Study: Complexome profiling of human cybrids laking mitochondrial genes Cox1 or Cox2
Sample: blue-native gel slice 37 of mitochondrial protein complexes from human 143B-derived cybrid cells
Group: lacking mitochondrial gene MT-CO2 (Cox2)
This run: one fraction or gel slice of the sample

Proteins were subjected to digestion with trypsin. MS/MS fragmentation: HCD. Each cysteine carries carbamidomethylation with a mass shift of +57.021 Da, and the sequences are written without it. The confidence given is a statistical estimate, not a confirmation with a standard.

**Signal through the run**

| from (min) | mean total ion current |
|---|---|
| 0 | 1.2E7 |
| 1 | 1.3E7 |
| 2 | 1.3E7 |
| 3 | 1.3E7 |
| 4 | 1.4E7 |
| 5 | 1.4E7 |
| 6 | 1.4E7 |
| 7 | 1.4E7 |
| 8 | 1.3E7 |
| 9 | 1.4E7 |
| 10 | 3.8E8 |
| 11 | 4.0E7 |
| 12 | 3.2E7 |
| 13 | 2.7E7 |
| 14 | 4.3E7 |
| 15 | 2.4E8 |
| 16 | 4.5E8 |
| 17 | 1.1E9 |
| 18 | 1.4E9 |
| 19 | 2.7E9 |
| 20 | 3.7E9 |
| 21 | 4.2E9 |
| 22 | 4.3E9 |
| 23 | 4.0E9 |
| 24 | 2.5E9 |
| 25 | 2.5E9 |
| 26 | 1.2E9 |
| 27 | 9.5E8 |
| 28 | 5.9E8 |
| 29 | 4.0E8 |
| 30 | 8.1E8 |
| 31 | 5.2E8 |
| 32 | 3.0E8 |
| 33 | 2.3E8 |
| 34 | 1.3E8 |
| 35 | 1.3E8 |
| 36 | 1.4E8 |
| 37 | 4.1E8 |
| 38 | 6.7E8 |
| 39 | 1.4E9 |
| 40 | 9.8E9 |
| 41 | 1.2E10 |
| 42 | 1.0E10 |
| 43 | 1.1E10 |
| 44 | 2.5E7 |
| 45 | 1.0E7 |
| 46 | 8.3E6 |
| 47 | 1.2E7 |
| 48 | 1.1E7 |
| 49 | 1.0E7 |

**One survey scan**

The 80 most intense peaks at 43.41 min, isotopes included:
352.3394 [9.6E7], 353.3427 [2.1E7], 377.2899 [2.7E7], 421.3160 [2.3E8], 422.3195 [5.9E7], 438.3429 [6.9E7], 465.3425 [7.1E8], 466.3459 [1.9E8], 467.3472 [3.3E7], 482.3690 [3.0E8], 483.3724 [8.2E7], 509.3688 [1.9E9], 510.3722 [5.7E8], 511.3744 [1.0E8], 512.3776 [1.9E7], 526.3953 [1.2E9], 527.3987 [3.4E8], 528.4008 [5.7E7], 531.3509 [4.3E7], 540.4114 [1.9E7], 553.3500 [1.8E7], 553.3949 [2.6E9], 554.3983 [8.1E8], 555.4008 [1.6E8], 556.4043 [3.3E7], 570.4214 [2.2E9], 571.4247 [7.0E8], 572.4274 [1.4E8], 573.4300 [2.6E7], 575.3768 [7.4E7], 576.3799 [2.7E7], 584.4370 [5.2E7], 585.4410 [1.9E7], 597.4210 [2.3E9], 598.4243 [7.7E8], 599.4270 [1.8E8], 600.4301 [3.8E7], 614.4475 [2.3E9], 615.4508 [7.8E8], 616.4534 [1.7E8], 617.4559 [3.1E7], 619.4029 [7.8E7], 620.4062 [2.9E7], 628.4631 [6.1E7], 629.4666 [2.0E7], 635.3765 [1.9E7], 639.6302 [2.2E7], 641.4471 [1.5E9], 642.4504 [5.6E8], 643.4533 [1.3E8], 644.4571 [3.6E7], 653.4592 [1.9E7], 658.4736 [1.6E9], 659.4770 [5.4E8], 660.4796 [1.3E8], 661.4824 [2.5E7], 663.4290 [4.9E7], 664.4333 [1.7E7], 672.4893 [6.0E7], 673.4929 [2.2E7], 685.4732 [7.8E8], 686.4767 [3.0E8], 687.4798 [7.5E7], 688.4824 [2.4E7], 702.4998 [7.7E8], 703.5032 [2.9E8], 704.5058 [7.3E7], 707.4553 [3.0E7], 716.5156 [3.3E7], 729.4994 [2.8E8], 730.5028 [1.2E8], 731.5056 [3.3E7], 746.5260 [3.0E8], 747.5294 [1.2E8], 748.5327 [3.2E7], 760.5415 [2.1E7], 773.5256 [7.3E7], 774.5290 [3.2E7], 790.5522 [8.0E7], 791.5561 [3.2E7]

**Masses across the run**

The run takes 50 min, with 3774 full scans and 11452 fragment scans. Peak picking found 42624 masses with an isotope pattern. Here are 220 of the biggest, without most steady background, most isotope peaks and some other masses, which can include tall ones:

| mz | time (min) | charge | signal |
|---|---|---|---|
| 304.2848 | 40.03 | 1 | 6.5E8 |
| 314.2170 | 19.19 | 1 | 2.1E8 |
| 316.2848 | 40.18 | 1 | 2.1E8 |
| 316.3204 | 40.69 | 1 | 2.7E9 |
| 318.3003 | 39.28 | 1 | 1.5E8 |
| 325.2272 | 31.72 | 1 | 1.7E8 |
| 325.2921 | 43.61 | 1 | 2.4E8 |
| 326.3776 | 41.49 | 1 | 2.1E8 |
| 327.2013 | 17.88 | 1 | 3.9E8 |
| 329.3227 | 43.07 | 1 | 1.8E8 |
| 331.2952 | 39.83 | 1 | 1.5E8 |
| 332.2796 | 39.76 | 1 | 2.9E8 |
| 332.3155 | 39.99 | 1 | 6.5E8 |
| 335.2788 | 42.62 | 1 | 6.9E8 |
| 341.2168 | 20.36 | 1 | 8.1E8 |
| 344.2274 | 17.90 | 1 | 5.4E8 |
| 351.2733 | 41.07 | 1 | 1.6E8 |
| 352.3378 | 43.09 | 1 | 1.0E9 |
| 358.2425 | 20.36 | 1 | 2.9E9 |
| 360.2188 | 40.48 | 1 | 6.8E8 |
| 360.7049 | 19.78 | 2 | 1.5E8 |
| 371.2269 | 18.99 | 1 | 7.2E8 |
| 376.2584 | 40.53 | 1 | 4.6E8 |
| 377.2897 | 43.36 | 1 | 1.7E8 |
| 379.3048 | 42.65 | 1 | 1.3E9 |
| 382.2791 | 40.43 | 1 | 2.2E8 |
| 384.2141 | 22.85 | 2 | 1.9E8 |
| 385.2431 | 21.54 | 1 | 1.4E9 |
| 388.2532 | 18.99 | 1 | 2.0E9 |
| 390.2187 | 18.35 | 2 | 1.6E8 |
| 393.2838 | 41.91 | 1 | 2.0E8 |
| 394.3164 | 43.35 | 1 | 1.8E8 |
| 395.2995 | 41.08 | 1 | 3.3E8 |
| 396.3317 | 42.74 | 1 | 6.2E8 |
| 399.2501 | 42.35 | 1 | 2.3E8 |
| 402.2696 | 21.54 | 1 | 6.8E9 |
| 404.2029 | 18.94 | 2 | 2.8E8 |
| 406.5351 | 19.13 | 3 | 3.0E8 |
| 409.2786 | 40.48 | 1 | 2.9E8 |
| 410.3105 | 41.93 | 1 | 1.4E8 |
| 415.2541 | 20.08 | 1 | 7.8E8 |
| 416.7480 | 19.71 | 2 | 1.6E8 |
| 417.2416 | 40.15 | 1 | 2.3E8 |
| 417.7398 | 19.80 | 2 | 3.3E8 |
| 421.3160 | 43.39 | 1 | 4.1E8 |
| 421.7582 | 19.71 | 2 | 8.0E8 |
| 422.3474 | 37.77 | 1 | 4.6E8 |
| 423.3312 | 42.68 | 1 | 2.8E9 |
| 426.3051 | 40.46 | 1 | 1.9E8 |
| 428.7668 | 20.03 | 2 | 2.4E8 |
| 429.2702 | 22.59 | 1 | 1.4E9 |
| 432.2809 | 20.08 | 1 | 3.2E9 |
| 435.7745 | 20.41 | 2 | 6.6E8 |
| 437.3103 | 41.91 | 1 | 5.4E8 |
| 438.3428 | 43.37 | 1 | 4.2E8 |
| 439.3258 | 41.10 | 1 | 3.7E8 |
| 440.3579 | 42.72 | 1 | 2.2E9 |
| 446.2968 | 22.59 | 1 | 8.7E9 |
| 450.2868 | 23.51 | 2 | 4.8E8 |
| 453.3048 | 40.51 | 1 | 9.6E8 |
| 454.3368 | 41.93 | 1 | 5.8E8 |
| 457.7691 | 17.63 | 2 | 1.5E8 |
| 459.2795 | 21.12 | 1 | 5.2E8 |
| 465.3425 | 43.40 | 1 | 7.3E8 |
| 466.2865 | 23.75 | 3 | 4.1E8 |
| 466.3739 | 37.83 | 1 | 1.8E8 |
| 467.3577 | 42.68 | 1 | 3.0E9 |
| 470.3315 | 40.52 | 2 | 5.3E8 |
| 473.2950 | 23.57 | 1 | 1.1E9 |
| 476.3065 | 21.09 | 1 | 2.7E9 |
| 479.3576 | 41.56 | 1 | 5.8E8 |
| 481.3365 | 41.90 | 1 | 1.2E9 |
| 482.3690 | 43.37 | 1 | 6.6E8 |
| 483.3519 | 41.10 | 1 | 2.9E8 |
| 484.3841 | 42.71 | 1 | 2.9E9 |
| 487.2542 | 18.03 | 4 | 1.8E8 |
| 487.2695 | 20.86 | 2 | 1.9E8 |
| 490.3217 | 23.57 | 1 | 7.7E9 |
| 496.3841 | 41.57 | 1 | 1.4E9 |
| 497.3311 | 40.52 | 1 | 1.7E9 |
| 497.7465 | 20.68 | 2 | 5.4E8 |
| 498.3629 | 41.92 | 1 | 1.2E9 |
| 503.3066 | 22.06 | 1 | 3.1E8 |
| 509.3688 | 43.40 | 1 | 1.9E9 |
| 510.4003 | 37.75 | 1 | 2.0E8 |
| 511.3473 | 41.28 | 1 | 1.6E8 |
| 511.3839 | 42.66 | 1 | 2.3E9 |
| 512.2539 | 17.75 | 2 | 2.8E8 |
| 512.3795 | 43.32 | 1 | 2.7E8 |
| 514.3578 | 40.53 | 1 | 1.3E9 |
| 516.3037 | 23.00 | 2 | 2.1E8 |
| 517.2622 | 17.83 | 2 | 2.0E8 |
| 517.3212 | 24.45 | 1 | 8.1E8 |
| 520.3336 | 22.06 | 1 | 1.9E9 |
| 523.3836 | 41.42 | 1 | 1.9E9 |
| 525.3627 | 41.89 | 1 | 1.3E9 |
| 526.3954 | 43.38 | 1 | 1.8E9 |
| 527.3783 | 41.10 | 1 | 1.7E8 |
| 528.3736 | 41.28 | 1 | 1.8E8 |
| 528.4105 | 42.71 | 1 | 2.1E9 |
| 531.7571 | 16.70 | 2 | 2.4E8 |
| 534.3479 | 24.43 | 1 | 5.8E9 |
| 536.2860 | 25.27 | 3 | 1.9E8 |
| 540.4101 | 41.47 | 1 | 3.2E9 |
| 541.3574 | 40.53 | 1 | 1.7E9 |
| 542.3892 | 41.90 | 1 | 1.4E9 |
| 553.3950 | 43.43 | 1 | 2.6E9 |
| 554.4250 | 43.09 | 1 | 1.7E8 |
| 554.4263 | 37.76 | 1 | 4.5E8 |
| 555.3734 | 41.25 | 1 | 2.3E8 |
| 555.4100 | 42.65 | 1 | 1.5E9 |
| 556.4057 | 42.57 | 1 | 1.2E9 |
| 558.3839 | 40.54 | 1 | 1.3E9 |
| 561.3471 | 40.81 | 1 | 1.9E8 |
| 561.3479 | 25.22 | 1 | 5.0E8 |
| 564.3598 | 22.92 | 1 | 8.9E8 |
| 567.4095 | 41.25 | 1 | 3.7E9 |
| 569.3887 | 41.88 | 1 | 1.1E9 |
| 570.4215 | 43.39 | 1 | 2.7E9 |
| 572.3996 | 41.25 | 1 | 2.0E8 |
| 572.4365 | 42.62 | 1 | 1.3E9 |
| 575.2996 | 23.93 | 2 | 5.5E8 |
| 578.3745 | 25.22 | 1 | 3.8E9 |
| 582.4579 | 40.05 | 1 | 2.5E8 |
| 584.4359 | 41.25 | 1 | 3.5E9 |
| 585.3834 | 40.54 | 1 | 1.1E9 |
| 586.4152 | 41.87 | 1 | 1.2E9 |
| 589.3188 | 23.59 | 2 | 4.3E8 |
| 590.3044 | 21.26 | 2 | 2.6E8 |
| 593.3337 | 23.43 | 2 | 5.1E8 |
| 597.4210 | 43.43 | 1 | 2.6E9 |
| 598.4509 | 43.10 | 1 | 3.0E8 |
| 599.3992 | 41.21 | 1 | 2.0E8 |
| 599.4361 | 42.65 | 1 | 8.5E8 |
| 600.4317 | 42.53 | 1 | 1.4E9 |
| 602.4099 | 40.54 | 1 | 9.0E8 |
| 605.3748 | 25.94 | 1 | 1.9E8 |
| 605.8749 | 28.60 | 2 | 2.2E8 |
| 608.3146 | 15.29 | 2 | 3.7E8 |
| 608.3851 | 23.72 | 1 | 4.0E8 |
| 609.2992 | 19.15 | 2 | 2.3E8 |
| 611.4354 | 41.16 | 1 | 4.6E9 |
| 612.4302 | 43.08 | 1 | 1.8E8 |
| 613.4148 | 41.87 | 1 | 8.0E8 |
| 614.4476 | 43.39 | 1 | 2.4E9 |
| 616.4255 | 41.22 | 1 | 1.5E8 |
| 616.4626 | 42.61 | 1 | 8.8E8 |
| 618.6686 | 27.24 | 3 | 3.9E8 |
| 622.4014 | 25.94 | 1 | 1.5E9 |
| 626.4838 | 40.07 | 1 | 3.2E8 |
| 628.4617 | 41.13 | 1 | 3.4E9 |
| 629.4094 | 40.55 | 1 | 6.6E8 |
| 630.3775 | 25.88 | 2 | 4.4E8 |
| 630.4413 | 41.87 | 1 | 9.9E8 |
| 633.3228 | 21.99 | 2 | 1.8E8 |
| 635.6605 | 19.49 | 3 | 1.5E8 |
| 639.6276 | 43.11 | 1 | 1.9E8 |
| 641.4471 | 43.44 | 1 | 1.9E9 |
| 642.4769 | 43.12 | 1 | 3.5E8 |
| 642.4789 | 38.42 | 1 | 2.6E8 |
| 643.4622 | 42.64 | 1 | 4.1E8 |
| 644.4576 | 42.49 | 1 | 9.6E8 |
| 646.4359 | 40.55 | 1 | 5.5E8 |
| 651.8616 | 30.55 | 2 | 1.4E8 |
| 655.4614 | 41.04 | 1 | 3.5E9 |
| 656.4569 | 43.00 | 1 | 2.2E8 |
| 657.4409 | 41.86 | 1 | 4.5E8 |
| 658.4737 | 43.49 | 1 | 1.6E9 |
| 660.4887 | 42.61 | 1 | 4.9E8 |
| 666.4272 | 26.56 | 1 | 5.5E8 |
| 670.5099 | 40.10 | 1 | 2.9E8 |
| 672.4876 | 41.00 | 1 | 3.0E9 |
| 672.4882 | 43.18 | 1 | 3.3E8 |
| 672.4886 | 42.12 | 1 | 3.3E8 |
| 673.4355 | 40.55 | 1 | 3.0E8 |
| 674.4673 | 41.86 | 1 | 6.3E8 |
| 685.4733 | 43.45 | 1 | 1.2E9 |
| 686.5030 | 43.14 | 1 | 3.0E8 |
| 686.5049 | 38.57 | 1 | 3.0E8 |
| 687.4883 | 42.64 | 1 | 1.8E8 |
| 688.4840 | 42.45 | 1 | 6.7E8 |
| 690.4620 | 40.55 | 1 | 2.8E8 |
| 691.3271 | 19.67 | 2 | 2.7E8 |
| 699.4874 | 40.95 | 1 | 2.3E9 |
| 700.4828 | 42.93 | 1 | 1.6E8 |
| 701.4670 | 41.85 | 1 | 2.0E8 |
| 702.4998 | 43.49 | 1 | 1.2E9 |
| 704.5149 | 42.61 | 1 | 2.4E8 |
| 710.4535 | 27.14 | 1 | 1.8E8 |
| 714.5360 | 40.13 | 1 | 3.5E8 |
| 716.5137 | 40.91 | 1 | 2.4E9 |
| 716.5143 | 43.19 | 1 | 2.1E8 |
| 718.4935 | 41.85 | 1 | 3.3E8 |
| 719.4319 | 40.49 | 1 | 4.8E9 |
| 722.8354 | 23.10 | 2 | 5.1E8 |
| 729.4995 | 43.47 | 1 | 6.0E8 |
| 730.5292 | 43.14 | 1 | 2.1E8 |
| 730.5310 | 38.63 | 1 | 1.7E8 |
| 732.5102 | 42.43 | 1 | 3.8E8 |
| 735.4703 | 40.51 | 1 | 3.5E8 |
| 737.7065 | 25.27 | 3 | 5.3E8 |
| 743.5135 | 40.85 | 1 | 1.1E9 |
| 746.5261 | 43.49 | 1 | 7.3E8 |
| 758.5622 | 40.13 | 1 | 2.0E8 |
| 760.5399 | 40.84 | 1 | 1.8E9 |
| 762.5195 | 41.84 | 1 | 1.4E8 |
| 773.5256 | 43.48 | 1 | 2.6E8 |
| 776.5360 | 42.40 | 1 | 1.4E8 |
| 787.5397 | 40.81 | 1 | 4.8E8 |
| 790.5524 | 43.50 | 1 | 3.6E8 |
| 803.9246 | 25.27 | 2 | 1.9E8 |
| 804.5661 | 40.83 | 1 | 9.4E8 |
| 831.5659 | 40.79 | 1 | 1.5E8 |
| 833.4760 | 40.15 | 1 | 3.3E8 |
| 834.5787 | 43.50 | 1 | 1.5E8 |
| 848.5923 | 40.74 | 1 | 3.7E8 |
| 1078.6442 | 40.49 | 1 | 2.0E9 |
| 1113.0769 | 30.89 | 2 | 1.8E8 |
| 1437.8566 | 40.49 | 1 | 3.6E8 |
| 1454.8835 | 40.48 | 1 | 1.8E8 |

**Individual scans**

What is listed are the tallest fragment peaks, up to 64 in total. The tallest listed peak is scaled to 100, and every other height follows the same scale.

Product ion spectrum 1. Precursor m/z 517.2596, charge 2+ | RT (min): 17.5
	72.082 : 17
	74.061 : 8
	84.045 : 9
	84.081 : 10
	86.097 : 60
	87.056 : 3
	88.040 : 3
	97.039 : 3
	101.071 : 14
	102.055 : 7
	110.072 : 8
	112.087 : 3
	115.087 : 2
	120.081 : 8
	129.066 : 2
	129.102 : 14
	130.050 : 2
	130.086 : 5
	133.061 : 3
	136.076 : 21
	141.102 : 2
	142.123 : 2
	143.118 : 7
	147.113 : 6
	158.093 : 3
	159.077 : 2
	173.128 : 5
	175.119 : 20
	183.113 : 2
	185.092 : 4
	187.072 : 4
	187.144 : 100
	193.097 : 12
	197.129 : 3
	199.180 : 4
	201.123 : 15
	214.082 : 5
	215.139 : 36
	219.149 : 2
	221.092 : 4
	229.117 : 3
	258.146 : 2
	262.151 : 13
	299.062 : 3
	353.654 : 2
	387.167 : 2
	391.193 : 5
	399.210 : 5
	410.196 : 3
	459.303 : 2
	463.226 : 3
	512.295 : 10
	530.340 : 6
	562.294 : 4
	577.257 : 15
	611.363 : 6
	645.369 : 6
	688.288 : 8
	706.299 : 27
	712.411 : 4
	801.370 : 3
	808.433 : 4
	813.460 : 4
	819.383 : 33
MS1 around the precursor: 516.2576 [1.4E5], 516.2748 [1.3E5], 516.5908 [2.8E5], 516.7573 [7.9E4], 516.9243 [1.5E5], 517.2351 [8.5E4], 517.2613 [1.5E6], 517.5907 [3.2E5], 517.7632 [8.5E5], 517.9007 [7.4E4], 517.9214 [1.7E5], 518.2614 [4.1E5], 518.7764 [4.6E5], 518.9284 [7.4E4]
Interpretation: TLLEGEESR
Est. probability: 99%
From: Keratin, type II cytoskeletal 1 (KRT1, P04264) (or a close relative), a common contaminant
Ion assignments:
187.144: a2
86.097: L/I immonium
215.139: b2
819.383: y7
706.299: y6
175.119: y1
577.257: y5
262.151: y2
84.045: E-H2O immonium
74.061: a1
688.288: y6-H2O
102.055: E immonium
391.193: y3
187.072: internal EG
197.129: b2-H2O
112.087: R-NH3 immonium
801.370: y7-H2O
158.093: y1-NH3
410.196: y7++
159.077: internal EG-CO
353.654: y6++

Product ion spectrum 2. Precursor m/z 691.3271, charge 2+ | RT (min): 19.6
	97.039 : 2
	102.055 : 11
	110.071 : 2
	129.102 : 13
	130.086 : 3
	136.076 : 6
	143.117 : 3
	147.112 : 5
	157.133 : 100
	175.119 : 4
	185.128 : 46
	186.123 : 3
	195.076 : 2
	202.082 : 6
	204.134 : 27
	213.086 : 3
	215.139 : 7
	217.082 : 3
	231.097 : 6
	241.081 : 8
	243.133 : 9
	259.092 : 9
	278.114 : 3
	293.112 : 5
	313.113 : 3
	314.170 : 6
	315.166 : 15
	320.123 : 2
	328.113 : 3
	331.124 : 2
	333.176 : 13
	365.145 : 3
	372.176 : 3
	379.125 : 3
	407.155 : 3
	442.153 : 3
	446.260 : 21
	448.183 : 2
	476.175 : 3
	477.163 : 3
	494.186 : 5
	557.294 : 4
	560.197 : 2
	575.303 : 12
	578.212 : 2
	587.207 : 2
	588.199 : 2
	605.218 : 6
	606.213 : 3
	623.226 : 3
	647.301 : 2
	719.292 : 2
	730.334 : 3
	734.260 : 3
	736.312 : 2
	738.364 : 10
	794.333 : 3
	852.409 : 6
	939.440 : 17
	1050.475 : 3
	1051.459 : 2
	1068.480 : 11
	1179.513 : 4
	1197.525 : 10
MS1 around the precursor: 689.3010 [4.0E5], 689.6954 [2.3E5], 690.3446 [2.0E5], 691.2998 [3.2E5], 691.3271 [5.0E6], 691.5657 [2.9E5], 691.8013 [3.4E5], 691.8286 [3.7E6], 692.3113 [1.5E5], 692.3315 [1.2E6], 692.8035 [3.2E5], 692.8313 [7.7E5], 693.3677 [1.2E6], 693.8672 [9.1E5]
Interpretation: ALEESNYELEGK
Est. probability: 99%
From: Keratin, type I cytoskeletal 10 (KRT10, P13645) (or a close relative), a common contaminant
Ion assignments:
157.133: a2
185.128: b2
204.134: y2
446.260: y4
939.440: y8
315.166: y3-H2O
129.102: y1-H2O
333.176: y3
575.303: y5
1068.480: y9
102.055: E immonium
1197.525: y10
738.364: y6
259.092: internal EE
243.133: internal LE
241.081: internal EE-H2O
215.139: internal LE-CO
314.170: b3
852.409: y7
231.097: internal EE-CO
202.082: internal SN
136.076: Y immonium
147.112: y1
494.186: internal ESNY
293.112: internal YE
557.294: y5-H2O
1179.513: y10-H2O
407.155: internal NYE
278.114: internal NY
130.086: y1-NH3
313.113: internal ESN-H2O
365.145: internal SNY
372.176: internal LEE
186.123: y2-H2O
1050.475: y9-H2O
217.082: internal ES
331.124: internal ESN
647.301: y11-NH3++
1051.459: y9-NH3

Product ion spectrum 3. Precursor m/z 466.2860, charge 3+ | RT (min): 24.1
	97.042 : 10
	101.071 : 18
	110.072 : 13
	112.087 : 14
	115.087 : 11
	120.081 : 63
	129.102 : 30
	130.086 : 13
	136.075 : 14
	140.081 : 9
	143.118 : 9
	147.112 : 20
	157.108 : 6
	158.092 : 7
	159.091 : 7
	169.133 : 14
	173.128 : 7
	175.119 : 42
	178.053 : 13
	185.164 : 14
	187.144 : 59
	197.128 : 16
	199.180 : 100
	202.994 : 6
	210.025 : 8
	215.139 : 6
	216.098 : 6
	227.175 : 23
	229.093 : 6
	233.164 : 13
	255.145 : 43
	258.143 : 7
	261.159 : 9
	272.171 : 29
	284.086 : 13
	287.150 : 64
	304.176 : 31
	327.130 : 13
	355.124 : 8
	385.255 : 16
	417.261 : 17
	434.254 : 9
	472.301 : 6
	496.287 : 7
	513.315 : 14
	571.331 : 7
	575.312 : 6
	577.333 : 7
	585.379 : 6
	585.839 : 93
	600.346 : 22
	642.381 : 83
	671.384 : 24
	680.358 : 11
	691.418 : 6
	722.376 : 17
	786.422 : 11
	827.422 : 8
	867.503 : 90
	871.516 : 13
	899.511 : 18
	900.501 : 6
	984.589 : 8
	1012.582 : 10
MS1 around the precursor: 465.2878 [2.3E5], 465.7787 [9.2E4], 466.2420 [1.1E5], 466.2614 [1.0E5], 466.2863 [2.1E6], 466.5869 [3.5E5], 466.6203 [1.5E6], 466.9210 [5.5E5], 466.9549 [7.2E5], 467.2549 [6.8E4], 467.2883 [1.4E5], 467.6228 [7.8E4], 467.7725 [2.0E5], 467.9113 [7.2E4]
Interpretation: ILFRPVASQLPR
Est. probability: 99%
From: Prohibitin 1 (PHB1, P35232)
Ion assignments:
199.180: a2
585.839: y10++
867.503: y8
642.381: y11++
120.081: F immonium
255.145: y2-NH3
175.119: y1
304.176: internal FR
272.171: y2
671.384: y6
227.175: b2
600.346: y5
101.071: Q immonium
417.261: internal LFR
197.128: internal PV
385.255: y3
513.315: y4
169.133: internal PV-CO
112.087: R-NH3 immonium
233.164: internal LF-CO
434.254: y8++
261.159: internal LF
158.092: y1-NH3
496.287: y4-NH3
258.143: internal VAS
157.108: y1-H2O
216.098: internal SQ

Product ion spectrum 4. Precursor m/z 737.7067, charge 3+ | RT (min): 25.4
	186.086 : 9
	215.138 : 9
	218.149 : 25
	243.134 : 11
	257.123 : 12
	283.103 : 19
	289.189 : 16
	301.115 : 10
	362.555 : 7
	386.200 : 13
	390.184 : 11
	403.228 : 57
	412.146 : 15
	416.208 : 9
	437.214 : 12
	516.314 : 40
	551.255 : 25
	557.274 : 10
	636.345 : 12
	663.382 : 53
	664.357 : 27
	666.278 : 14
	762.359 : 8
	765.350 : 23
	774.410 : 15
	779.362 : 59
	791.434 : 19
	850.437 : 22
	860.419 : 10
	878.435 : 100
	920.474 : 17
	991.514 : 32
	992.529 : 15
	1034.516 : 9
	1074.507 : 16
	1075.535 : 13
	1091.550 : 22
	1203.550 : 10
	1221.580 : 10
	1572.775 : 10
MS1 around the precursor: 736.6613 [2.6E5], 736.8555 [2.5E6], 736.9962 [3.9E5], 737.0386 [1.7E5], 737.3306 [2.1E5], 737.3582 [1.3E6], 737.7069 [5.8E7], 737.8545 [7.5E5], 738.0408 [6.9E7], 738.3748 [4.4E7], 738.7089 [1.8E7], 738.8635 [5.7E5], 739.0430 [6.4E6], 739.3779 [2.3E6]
Interpretation: LGEHNIDVLEGNEQFINAAK
Est. probability: 99%
From: Trypsin (P00761, Sus scrofa), a common contaminant
Ion assignments:
878.435: b8
779.362: b7
403.228: y4
663.382: y6
516.314: y5
991.514: b9
551.255: b5
218.149: y2
1091.550: y10
850.437: a8
283.103: internal EGN-H2O
791.434: y7
920.474: y8
1074.507: y10-NH3
289.189: y3
774.410: y7-NH3
386.200: y4-NH3
437.214: b4
257.123: internal NAA
243.134: internal LE
390.184: b7++
860.419: b8-H2O
1203.550: y11-NH3
301.115: internal EGN
1034.516: y9
186.086: internal NA
215.138: internal LE-CO

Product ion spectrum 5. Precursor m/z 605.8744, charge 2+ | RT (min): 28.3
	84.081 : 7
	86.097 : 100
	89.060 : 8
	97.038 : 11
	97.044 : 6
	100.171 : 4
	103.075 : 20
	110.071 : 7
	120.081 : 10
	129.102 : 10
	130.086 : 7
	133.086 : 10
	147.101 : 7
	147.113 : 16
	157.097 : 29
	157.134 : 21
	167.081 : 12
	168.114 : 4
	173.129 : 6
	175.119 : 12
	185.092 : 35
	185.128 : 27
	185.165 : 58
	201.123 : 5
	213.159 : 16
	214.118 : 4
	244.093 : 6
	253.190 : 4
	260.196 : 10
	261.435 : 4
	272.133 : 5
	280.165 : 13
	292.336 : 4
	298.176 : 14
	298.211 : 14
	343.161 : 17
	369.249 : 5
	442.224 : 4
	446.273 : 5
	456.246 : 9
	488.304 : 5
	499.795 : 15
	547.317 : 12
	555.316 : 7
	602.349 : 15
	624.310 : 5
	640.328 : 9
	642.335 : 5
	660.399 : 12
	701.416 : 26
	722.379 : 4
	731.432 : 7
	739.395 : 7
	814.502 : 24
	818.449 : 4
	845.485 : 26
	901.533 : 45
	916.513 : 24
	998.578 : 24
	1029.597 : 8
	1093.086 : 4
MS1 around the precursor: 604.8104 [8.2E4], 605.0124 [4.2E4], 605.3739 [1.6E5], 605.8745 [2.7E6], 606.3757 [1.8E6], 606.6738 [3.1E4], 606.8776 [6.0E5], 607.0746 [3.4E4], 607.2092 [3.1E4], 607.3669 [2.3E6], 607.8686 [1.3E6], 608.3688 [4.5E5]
Interpretation: VLPSIVNEVLK
Est. probability: 99%
From: Prohibitin-2 (PHB2, Q99623)
Ion assignments:
86.097: L/I immonium
185.165: a2
901.533: y8
185.092: internal PS
157.097: internal PS-CO
701.416: y6
998.578: y9
814.502: y7
343.161: internal VNE
213.159: b2
147.113: y1
602.349: y5
499.795: y9++
298.176: internal LPS
280.165: internal LPS-H2O
167.081: internal PS-H2O
129.102: y1-H2O
260.196: y2
456.246: internal IVNE
640.328: internal PSIVNE
130.086: y1-NH3
84.081: K-NH3 immonium
244.093: internal NE
173.129: internal SI-CO
488.304: y4
201.123: internal SI
214.118: internal VN

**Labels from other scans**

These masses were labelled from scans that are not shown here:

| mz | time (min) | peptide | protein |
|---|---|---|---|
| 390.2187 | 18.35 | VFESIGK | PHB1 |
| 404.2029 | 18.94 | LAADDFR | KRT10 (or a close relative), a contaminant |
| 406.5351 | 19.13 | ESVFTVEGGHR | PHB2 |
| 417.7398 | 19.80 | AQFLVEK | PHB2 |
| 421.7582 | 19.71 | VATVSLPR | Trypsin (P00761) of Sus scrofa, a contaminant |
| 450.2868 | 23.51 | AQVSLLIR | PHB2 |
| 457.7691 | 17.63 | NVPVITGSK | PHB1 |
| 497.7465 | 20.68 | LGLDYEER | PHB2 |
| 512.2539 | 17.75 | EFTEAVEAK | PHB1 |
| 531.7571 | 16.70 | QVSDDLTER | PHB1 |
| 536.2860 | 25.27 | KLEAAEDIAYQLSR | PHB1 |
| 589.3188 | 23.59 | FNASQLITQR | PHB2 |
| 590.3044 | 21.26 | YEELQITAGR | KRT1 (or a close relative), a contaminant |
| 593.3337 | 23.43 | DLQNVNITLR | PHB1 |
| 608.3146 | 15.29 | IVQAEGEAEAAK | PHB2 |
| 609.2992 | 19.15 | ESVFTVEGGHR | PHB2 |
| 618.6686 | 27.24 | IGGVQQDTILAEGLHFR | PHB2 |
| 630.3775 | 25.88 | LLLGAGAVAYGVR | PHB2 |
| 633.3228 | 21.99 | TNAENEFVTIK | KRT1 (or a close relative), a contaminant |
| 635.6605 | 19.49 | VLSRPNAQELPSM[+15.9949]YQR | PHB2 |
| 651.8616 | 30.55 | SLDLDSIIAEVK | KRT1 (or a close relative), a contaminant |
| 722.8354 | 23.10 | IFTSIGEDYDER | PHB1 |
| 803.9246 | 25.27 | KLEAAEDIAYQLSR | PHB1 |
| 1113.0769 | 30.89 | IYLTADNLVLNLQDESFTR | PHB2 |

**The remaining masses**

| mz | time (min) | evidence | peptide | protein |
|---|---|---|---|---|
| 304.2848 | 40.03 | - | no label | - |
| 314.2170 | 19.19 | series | likely a PEG-type polymer or detergent, in a series 44.026 Da apart in neutral mass | - |
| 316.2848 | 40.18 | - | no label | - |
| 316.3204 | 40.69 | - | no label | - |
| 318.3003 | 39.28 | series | likely a PEG-type polymer or detergent, in a series 44.026 Da apart in neutral mass | - |
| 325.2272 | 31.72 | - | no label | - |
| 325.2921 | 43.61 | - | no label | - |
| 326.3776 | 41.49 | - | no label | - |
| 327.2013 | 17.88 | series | likely a PEG-type polymer or detergent, in a series 44.026 Da apart in neutral mass | - |
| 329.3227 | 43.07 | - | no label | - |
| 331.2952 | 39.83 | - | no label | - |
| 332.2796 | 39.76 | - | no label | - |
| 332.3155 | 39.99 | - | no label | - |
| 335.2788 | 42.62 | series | likely a PEG-type polymer or detergent, in a series 44.026 Da apart in neutral mass | - |
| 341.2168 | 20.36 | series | likely a PEG-type polymer or detergent, in a series 44.026 Da apart in neutral mass | - |
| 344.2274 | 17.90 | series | likely a PEG-type polymer or detergent, in a series 44.026 Da apart in neutral mass | - |
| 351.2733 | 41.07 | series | likely a PEG-type polymer or detergent, in a series 44.026 Da apart in neutral mass | - |
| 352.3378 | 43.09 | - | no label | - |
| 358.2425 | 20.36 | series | likely a PEG-type polymer or detergent, in a series 44.026 Da apart in neutral mass | - |
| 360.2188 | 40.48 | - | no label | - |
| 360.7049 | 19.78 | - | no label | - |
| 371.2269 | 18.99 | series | likely a PEG-type polymer or detergent, in a series 44.026 Da apart in neutral mass | - |
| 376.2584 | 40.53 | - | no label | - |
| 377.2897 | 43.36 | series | likely a PEG-type polymer or detergent, in a series 44.026 Da apart in neutral mass | - |
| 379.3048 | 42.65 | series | likely a PEG-type polymer or detergent, in a series 44.026 Da apart in neutral mass | - |
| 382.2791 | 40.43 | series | likely a PEG-type polymer or detergent, in a series 44.026 Da apart in neutral mass | - |
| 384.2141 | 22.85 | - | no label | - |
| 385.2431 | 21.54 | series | likely a PEG-type polymer or detergent, in a series 44.026 Da apart in neutral mass | - |
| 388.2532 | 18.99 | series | likely a PEG-type polymer or detergent, in a series 44.026 Da apart in neutral mass | - |
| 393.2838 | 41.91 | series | likely a PEG-type polymer or detergent, in a series 44.026 Da apart in neutral mass | - |
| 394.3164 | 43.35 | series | likely a PEG-type polymer or detergent, in a series 44.026 Da apart in neutral mass | - |
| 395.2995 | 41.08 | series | likely a PEG-type polymer or detergent, in a series 44.026 Da apart in neutral mass | - |
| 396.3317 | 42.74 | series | likely a PEG-type polymer or detergent, in a series 44.026 Da apart in neutral mass | - |
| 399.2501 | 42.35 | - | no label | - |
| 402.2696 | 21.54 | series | likely a PEG-type polymer or detergent, in a series 44.026 Da apart in neutral mass | - |
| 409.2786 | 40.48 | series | likely a PEG-type polymer or detergent, in a series 44.026 Da apart in neutral mass | - |
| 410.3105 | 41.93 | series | likely a PEG-type polymer or detergent, in a series 44.026 Da apart in neutral mass | - |
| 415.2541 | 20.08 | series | likely a PEG-type polymer or detergent, in a series 44.026 Da apart in neutral mass | - |
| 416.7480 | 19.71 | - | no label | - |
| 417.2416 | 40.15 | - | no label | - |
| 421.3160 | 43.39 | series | likely a PEG-type polymer or detergent, in a series 44.026 Da apart in neutral mass | - |
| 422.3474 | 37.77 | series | likely a PEG-type polymer or detergent, in a series 44.026 Da apart in neutral mass | - |
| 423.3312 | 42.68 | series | likely a PEG-type polymer or detergent, in a series 44.026 Da apart in neutral mass | - |
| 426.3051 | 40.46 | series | likely a PEG-type polymer or detergent, in a series 44.026 Da apart in neutral mass | - |
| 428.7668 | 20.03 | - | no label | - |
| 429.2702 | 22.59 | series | likely a PEG-type polymer or detergent, in a series 44.026 Da apart in neutral mass | - |
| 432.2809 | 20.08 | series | likely a PEG-type polymer or detergent, in a series 44.026 Da apart in neutral mass | - |
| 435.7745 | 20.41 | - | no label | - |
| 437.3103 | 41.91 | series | likely a PEG-type polymer or detergent, in a series 44.026 Da apart in neutral mass | - |
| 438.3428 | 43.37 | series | likely a PEG-type polymer or detergent, in a series 44.026 Da apart in neutral mass | - |
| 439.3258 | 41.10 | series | likely a PEG-type polymer or detergent, in a series 44.026 Da apart in neutral mass | - |
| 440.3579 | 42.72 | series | likely a PEG-type polymer or detergent, in a series 44.026 Da apart in neutral mass | - |
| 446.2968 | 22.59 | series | likely a PEG-type polymer or detergent, in a series 44.026 Da apart in neutral mass | - |
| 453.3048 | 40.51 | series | likely a PEG-type polymer or detergent, in a series 44.026 Da apart in neutral mass | - |
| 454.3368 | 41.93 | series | likely a PEG-type polymer or detergent, in a series 44.026 Da apart in neutral mass | - |
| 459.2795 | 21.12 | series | likely a PEG-type polymer or detergent, in a series 44.026 Da apart in neutral mass | - |
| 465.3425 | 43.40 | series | likely a PEG-type polymer or detergent, in a series 44.026 Da apart in neutral mass | - |
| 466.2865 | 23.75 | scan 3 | ILFRPVASQLPR | PHB1 |
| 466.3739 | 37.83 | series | likely a PEG-type polymer or detergent, in a series 44.026 Da apart in neutral mass | - |
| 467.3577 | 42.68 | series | likely a PEG-type polymer or detergent, in a series 44.026 Da apart in neutral mass | - |
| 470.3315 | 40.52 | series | likely a PEG-type polymer or detergent, in a series 44.026 Da apart in neutral mass | - |
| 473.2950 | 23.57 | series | likely a PEG-type polymer or detergent, in a series 44.026 Da apart in neutral mass | - |
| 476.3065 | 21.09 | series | likely a PEG-type polymer or detergent, in a series 44.026 Da apart in neutral mass | - |
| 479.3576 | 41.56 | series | likely a PEG-type polymer or detergent, in a series 44.026 Da apart in neutral mass | - |
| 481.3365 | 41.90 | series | likely a PEG-type polymer or detergent, in a series 44.026 Da apart in neutral mass | - |
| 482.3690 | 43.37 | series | likely a PEG-type polymer or detergent, in a series 44.026 Da apart in neutral mass | - |
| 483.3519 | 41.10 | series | likely a PEG-type polymer or detergent, in a series 44.026 Da apart in neutral mass | - |
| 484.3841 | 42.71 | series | likely a PEG-type polymer or detergent, in a series 44.026 Da apart in neutral mass | - |
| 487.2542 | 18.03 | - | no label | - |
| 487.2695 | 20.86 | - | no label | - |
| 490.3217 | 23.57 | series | likely a PEG-type polymer or detergent, in a series 44.026 Da apart in neutral mass | - |
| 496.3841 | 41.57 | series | likely a PEG-type polymer or detergent, in a series 44.026 Da apart in neutral mass | - |
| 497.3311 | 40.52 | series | likely a PEG-type polymer or detergent, in a series 44.026 Da apart in neutral mass | - |
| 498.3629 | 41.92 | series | likely a PEG-type polymer or detergent, in a series 44.026 Da apart in neutral mass | - |
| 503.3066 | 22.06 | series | likely a PEG-type polymer or detergent, in a series 44.026 Da apart in neutral mass | - |
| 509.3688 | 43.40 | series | likely a PEG-type polymer or detergent, in a series 44.026 Da apart in neutral mass | - |
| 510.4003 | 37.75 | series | likely a PEG-type polymer or detergent, in a series 44.026 Da apart in neutral mass | - |
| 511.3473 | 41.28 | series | likely a PEG-type polymer or detergent, in a series 44.026 Da apart in neutral mass | - |
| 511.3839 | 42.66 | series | likely a PEG-type polymer or detergent, in a series 44.026 Da apart in neutral mass | - |
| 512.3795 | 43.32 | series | likely a PEG-type polymer or detergent, in a series 44.026 Da apart in neutral mass | - |
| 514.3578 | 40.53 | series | likely a PEG-type polymer or detergent, in a series 44.026 Da apart in neutral mass | - |
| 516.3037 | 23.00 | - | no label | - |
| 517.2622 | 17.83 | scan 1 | TLLEGEESR | KRT1 (or a close relative), a contaminant |
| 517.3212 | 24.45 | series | likely a PEG-type polymer or detergent, in a series 44.026 Da apart in neutral mass | - |
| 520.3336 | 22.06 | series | likely a PEG-type polymer or detergent, in a series 44.026 Da apart in neutral mass | - |
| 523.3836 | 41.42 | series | likely a PEG-type polymer or detergent, in a series 44.026 Da apart in neutral mass | - |
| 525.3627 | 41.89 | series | likely a PEG-type polymer or detergent, in a series 44.026 Da apart in neutral mass | - |
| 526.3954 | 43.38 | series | likely a PEG-type polymer or detergent, in a series 44.026 Da apart in neutral mass | - |
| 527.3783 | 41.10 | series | likely a PEG-type polymer or detergent, in a series 44.026 Da apart in neutral mass | - |
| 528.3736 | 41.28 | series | likely a PEG-type polymer or detergent, in a series 44.026 Da apart in neutral mass | - |
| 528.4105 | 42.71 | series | likely a PEG-type polymer or detergent, in a series 44.026 Da apart in neutral mass | - |
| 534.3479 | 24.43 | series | likely a PEG-type polymer or detergent, in a series 44.026 Da apart in neutral mass | - |
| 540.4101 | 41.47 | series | likely a PEG-type polymer or detergent, in a series 44.026 Da apart in neutral mass | - |
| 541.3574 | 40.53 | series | likely a PEG-type polymer or detergent, in a series 44.026 Da apart in neutral mass | - |
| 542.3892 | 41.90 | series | likely a PEG-type polymer or detergent, in a series 44.026 Da apart in neutral mass | - |
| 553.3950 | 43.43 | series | likely a PEG-type polymer or detergent, in a series 44.026 Da apart in neutral mass | - |
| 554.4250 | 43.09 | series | likely a PEG-type polymer or detergent, in a series 44.026 Da apart in neutral mass | - |
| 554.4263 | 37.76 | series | likely a PEG-type polymer or detergent, in a series 44.026 Da apart in neutral mass | - |
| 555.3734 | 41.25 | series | likely a PEG-type polymer or detergent, in a series 44.026 Da apart in neutral mass | - |
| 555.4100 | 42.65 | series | likely a PEG-type polymer or detergent, in a series 44.026 Da apart in neutral mass | - |
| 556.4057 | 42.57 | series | likely a PEG-type polymer or detergent, in a series 44.026 Da apart in neutral mass | - |
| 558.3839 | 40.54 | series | likely a PEG-type polymer or detergent, in a series 44.026 Da apart in neutral mass | - |
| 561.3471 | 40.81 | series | likely a PEG-type polymer or detergent, in a series 44.026 Da apart in neutral mass | - |
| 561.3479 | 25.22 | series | likely a PEG-type polymer or detergent, in a series 44.026 Da apart in neutral mass | - |
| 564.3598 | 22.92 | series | likely a PEG-type polymer or detergent, in a series 44.026 Da apart in neutral mass | - |
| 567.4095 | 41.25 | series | likely a PEG-type polymer or detergent, in a series 44.026 Da apart in neutral mass | - |
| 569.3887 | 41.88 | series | likely a PEG-type polymer or detergent, in a series 44.026 Da apart in neutral mass | - |
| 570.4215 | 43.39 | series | likely a PEG-type polymer or detergent, in a series 44.026 Da apart in neutral mass | - |
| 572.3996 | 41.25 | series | likely a PEG-type polymer or detergent, in a series 44.026 Da apart in neutral mass | - |
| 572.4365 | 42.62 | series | likely a PEG-type polymer or detergent, in a series 44.026 Da apart in neutral mass | - |
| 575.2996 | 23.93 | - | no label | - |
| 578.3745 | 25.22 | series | likely a PEG-type polymer or detergent, in a series 44.026 Da apart in neutral mass | - |
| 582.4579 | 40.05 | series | likely a PEG-type polymer or detergent, in a series 44.026 Da apart in neutral mass | - |
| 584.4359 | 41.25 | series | likely a PEG-type polymer or detergent, in a series 44.026 Da apart in neutral mass | - |
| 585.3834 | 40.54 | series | likely a PEG-type polymer or detergent, in a series 44.026 Da apart in neutral mass | - |
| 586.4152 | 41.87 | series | likely a PEG-type polymer or detergent, in a series 44.026 Da apart in neutral mass | - |
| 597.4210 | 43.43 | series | likely a PEG-type polymer or detergent, in a series 44.026 Da apart in neutral mass | - |
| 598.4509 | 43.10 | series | likely a PEG-type polymer or detergent, in a series 44.026 Da apart in neutral mass | - |
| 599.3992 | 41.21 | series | likely a PEG-type polymer or detergent, in a series 44.026 Da apart in neutral mass | - |
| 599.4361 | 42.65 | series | likely a PEG-type polymer or detergent, in a series 44.026 Da apart in neutral mass | - |
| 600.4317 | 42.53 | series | likely a PEG-type polymer or detergent, in a series 44.026 Da apart in neutral mass | - |
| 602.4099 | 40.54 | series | likely a PEG-type polymer or detergent, in a series 44.026 Da apart in neutral mass | - |
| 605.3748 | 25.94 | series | likely a PEG-type polymer or detergent, in a series 44.026 Da apart in neutral mass | - |
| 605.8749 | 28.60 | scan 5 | VLPSIVNEVLK | PHB2 |
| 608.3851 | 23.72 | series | likely a PEG-type polymer or detergent, in a series 44.026 Da apart in neutral mass | - |
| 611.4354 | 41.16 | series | likely a PEG-type polymer or detergent, in a series 44.026 Da apart in neutral mass | - |
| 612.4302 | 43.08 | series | likely a PEG-type polymer or detergent, in a series 44.026 Da apart in neutral mass | - |
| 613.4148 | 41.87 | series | likely a PEG-type polymer or detergent, in a series 44.026 Da apart in neutral mass | - |
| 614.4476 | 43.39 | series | likely a PEG-type polymer or detergent, in a series 44.026 Da apart in neutral mass | - |
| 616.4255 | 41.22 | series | likely a PEG-type polymer or detergent, in a series 44.026 Da apart in neutral mass | - |
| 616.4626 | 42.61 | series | likely a PEG-type polymer or detergent, in a series 44.026 Da apart in neutral mass | - |
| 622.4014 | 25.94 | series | likely a PEG-type polymer or detergent, in a series 44.026 Da apart in neutral mass | - |
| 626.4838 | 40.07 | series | likely a PEG-type polymer or detergent, in a series 44.026 Da apart in neutral mass | - |
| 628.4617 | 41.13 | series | likely a PEG-type polymer or detergent, in a series 44.026 Da apart in neutral mass | - |
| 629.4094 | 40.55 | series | likely a PEG-type polymer or detergent, in a series 44.026 Da apart in neutral mass | - |
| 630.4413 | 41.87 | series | likely a PEG-type polymer or detergent, in a series 44.026 Da apart in neutral mass | - |
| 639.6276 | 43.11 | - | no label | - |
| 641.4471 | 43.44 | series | likely a PEG-type polymer or detergent, in a series 44.026 Da apart in neutral mass | - |
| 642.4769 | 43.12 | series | likely a PEG-type polymer or detergent, in a series 44.026 Da apart in neutral mass | - |
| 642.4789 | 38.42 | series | likely a PEG-type polymer or detergent, in a series 44.026 Da apart in neutral mass | - |
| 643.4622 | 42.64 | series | likely a PEG-type polymer or detergent, in a series 44.026 Da apart in neutral mass | - |
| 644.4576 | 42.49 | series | likely a PEG-type polymer or detergent, in a series 44.026 Da apart in neutral mass | - |
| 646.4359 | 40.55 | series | likely a PEG-type polymer or detergent, in a series 44.026 Da apart in neutral mass | - |
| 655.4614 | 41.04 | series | likely a PEG-type polymer or detergent, in a series 44.026 Da apart in neutral mass | - |
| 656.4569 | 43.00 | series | likely a PEG-type polymer or detergent, in a series 44.026 Da apart in neutral mass | - |
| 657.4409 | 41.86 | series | likely a PEG-type polymer or detergent, in a series 44.026 Da apart in neutral mass | - |
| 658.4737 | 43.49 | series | likely a PEG-type polymer or detergent, in a series 44.026 Da apart in neutral mass | - |
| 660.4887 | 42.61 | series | likely a PEG-type polymer or detergent, in a series 44.026 Da apart in neutral mass | - |
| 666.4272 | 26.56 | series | likely a PEG-type polymer or detergent, in a series 44.026 Da apart in neutral mass | - |
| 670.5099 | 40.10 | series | likely a PEG-type polymer or detergent, in a series 44.026 Da apart in neutral mass | - |
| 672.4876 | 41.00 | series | likely a PEG-type polymer or detergent, in a series 44.026 Da apart in neutral mass | - |
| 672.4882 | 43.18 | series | likely a PEG-type polymer or detergent, in a series 44.026 Da apart in neutral mass | - |
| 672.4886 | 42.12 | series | likely a PEG-type polymer or detergent, in a series 44.026 Da apart in neutral mass | - |
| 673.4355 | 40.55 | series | likely a PEG-type polymer or detergent, in a series 44.026 Da apart in neutral mass | - |
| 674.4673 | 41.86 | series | likely a PEG-type polymer or detergent, in a series 44.026 Da apart in neutral mass | - |
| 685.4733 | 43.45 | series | likely a PEG-type polymer or detergent, in a series 44.026 Da apart in neutral mass | - |
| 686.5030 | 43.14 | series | likely a PEG-type polymer or detergent, in a series 44.026 Da apart in neutral mass | - |
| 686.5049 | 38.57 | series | likely a PEG-type polymer or detergent, in a series 44.026 Da apart in neutral mass | - |
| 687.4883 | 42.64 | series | likely a PEG-type polymer or detergent, in a series 44.026 Da apart in neutral mass | - |
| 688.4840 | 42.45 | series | likely a PEG-type polymer or detergent, in a series 44.026 Da apart in neutral mass | - |
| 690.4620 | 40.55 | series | likely a PEG-type polymer or detergent, in a series 44.026 Da apart in neutral mass | - |
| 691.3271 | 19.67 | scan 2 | ALEESNYELEGK | KRT10 (or a close relative), a contaminant |
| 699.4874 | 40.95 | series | likely a PEG-type polymer or detergent, in a series 44.026 Da apart in neutral mass | - |
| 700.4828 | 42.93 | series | likely a PEG-type polymer or detergent, in a series 44.026 Da apart in neutral mass | - |
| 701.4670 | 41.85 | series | likely a PEG-type polymer or detergent, in a series 44.026 Da apart in neutral mass | - |
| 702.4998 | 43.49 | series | likely a PEG-type polymer or detergent, in a series 44.026 Da apart in neutral mass | - |
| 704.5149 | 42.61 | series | likely a PEG-type polymer or detergent, in a series 44.026 Da apart in neutral mass | - |
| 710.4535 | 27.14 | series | likely a PEG-type polymer or detergent, in a series 44.026 Da apart in neutral mass | - |
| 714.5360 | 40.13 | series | likely a PEG-type polymer or detergent, in a series 44.026 Da apart in neutral mass | - |
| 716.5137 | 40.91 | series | likely a PEG-type polymer or detergent, in a series 44.026 Da apart in neutral mass | - |
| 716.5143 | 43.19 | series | likely a PEG-type polymer or detergent, in a series 44.026 Da apart in neutral mass | - |
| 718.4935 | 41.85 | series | likely a PEG-type polymer or detergent, in a series 44.026 Da apart in neutral mass | - |
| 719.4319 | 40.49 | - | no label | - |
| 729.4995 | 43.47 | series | likely a PEG-type polymer or detergent, in a series 44.026 Da apart in neutral mass | - |
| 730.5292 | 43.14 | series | likely a PEG-type polymer or detergent, in a series 44.026 Da apart in neutral mass | - |
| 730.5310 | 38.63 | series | likely a PEG-type polymer or detergent, in a series 44.026 Da apart in neutral mass | - |
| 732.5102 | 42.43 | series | likely a PEG-type polymer or detergent, in a series 44.026 Da apart in neutral mass | - |
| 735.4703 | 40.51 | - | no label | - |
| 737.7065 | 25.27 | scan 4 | LGEHNIDVLEGNEQFINAAK | Trypsin (P00761) of Sus scrofa, a contaminant |
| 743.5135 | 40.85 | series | likely a PEG-type polymer or detergent, in a series 44.026 Da apart in neutral mass | - |
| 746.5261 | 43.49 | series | likely a PEG-type polymer or detergent, in a series 44.026 Da apart in neutral mass | - |
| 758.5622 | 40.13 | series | likely a PEG-type polymer or detergent, in a series 44.026 Da apart in neutral mass | - |
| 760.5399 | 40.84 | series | likely a PEG-type polymer or detergent, in a series 44.026 Da apart in neutral mass | - |
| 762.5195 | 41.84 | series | likely a PEG-type polymer or detergent, in a series 44.026 Da apart in neutral mass | - |
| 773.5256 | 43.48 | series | likely a PEG-type polymer or detergent, in a series 44.026 Da apart in neutral mass | - |
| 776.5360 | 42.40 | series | likely a PEG-type polymer or detergent, in a series 44.026 Da apart in neutral mass | - |
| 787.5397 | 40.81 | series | likely a PEG-type polymer or detergent, in a series 44.026 Da apart in neutral mass | - |
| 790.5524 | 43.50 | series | likely a PEG-type polymer or detergent, in a series 44.026 Da apart in neutral mass | - |
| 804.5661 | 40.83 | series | likely a PEG-type polymer or detergent, in a series 44.026 Da apart in neutral mass | - |
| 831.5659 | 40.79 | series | likely a PEG-type polymer or detergent, in a series 44.026 Da apart in neutral mass | - |
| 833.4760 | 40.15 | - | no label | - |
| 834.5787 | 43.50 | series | likely a PEG-type polymer or detergent, in a series 44.026 Da apart in neutral mass | - |
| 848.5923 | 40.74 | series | likely a PEG-type polymer or detergent, in a series 44.026 Da apart in neutral mass | - |
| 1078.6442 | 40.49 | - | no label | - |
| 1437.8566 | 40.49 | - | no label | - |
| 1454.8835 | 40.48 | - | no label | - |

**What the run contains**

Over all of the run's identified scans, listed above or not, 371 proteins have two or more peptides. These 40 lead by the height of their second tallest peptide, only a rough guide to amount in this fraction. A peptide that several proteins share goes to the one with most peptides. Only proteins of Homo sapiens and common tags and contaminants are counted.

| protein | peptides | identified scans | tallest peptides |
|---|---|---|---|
| Trypsin (P00761, Sus scrofa), a common contaminant | 10 | 25 | 8.0E8 5.3E8 3.5E8 |
| Prohibitin 1 (PHB1, P35232) | 31 | 70 | 5.1E8 5.1E8 4.1E8 |
| Prohibitin-2 (PHB2, Q99623) | 29 | 76 | 5.4E8 4.8E8 4.4E8 |
| Keratin, type I cytoskeletal 10 (KRT10, P13645), a common contaminant | 37 | 73 | 2.8E8 2.7E8 2.2E8 |
| Keratin, type II cytoskeletal 1 (KRT1, P04264), a common contaminant | 33 | 65 | 2.6E8 2.0E8 1.8E8 |
| Keratin, type II cytoskeletal 2 epidermal (KRT2, P35908), a common contaminant | 35 | 49 | 3.4E8 1.3E8 9.2E7 |
| Laminin subunit gamma-1 (LAMC1, P11047) | 37 | 51 | 7.0E7 6.0E7 5.0E7 |
| Annexin A2 (ANXA2, P07355) | 23 | 38 | 6.9E7 5.3E7 4.3E7 |
| Non-selective voltage-gated ion channel VDAC2 (VDAC2, P45880) | 10 | 12 | 5.6E7 5.3E7 5.2E7 |
| Keratin, type I cytoskeletal 9 (KRT9, P35527), a common contaminant | 24 | 37 | 9.6E7 5.2E7 3.4E7 |
| Laminin subunit beta-1 (LAMB1, P07942) | 38 | 50 | 5.7E7 5.1E7 4.5E7 |
| T-complex protein 1 subunit theta (CCT8, P50990) | 24 | 28 | 4.3E7 4.2E7 2.8E7 |
| Cofilin-1 (CFL1, P23528) | 10 | 15 | 6.7E7 4.2E7 2.6E7 |
| Filamin-A (FLNA, P21333) | 89 | 128 | 4.5E7 4.1E7 4.1E7 |
| Hexokinase-1 (HK1, P19367) | 34 | 44 | 3.7E7 3.6E7 3.3E7 |
| Serine hydroxymethyltransferase, mitochondrial (SHMT2, P34897) | 21 | 27 | 4.4E7 3.3E7 2.9E7 |
| ATP synthase F(1) complex subunit alpha, mitochondrial (ATP5F1A, P25705) | 20 | 23 | 3.8E7 3.3E7 3.0E7 |
| MICOS complex subunit MIC60 (IMMT, Q16891) | 28 | 38 | 3.2E7 3.2E7 3.1E7 |
| T-complex protein 1 subunit gamma (CCT3, P49368) | 17 | 22 | 3.5E7 3.0E7 3.0E7 |
| ATP synthase F(1) complex subunit beta, mitochondrial (ATP5F1B, P06576) | 21 | 31 | 3.6E7 2.9E7 2.1E7 |
| Macrophage migration inhibitory factor (MIF, P14174) | 4 | 5 | 2.9E7 2.8E7 1.7E6 |
| T-complex protein 1 subunit alpha (TCP1, P17987) | 26 | 30 | 2.8E7 2.6E7 1.7E7 |
| Cytoplasmic dynein 1 heavy chain 1 (DYNC1H1, Q14204) | 176 | 215 | 2.5E7 2.5E7 2.4E7 |
| Heat shock cognate 71 kDa protein (HSPA8, P11142) | 18 | 24 | 2.7E7 2.5E7 2.3E7 |
| Non-selective voltage-gated ion channel VDAC1 (VDAC1, P21796) | 14 | 22 | 2.7E7 2.5E7 2.3E7 |
| Myosin-9 (MYH9, P35579) | 72 | 101 | 2.7E7 2.4E7 2.1E7 |
| Early endosome antigen 1 (EEA1, Q15075) | 56 | 79 | 2.9E7 2.4E7 2.0E7 |
| Dolichyl-diphosphooligosaccharide--protein glycosyltransferase subunit 1 (RPN1, P04843) | 27 | 41 | 2.4E7 2.4E7 2.3E7 |
| T-complex protein 1 subunit delta (CCT4, P50991) | 20 | 25 | 3.7E7 2.4E7 2.1E7 |
| T-complex protein 1 subunit zeta (CCT6A, P40227) | 17 | 24 | 5.7E7 2.4E7 2.2E7 |
| Kinectin (KTN1, Q86UP2) | 52 | 63 | 2.7E7 2.2E7 2.2E7 |
| T-complex protein 1 subunit eta (CCT7, Q99832) | 25 | 32 | 3.3E7 2.1E7 1.7E7 |
| Glyceraldehyde-3-phosphate dehydrogenase (GAPDH, P04406) | 11 | 19 | 3.4E7 2.1E7 1.8E7 |
| Dolichyl-diphosphooligosaccharide--protein glycosyltransferase 48 kDa subunit (DDOST, P39656) | 10 | 13 | 2.5E7 2.1E7 1.8E7 |
| Single-stranded DNA-binding protein, mitochondrial (SSBP1, Q04837) | 9 | 12 | 2.4E7 2.1E7 1.9E7 |
| Cytoskeleton-associated protein 4 (CKAP4, Q07065) | 24 | 34 | 2.9E7 1.9E7 1.7E7 |
| Reticulon-4 (RTN4, Q9NQC3) | 8 | 11 | 2.6E7 1.9E7 1.4E7 |
| Dolichyl-diphosphooligosaccharide--protein glycosyltransferase subunit 2 (RPN2, P04844) | 22 | 27 | 2.3E7 1.8E7 1.4E7 |
| Endoplasmic reticulum chaperone BiP (HSPA5, P11021) | 21 | 27 | 2.5E7 1.8E7 9.1E6 |
| Trifunctional enzyme subunit alpha, mitochondrial (HADHA, P40939) | 19 | 23 | 1.8E7 1.8E7 1.3E7 |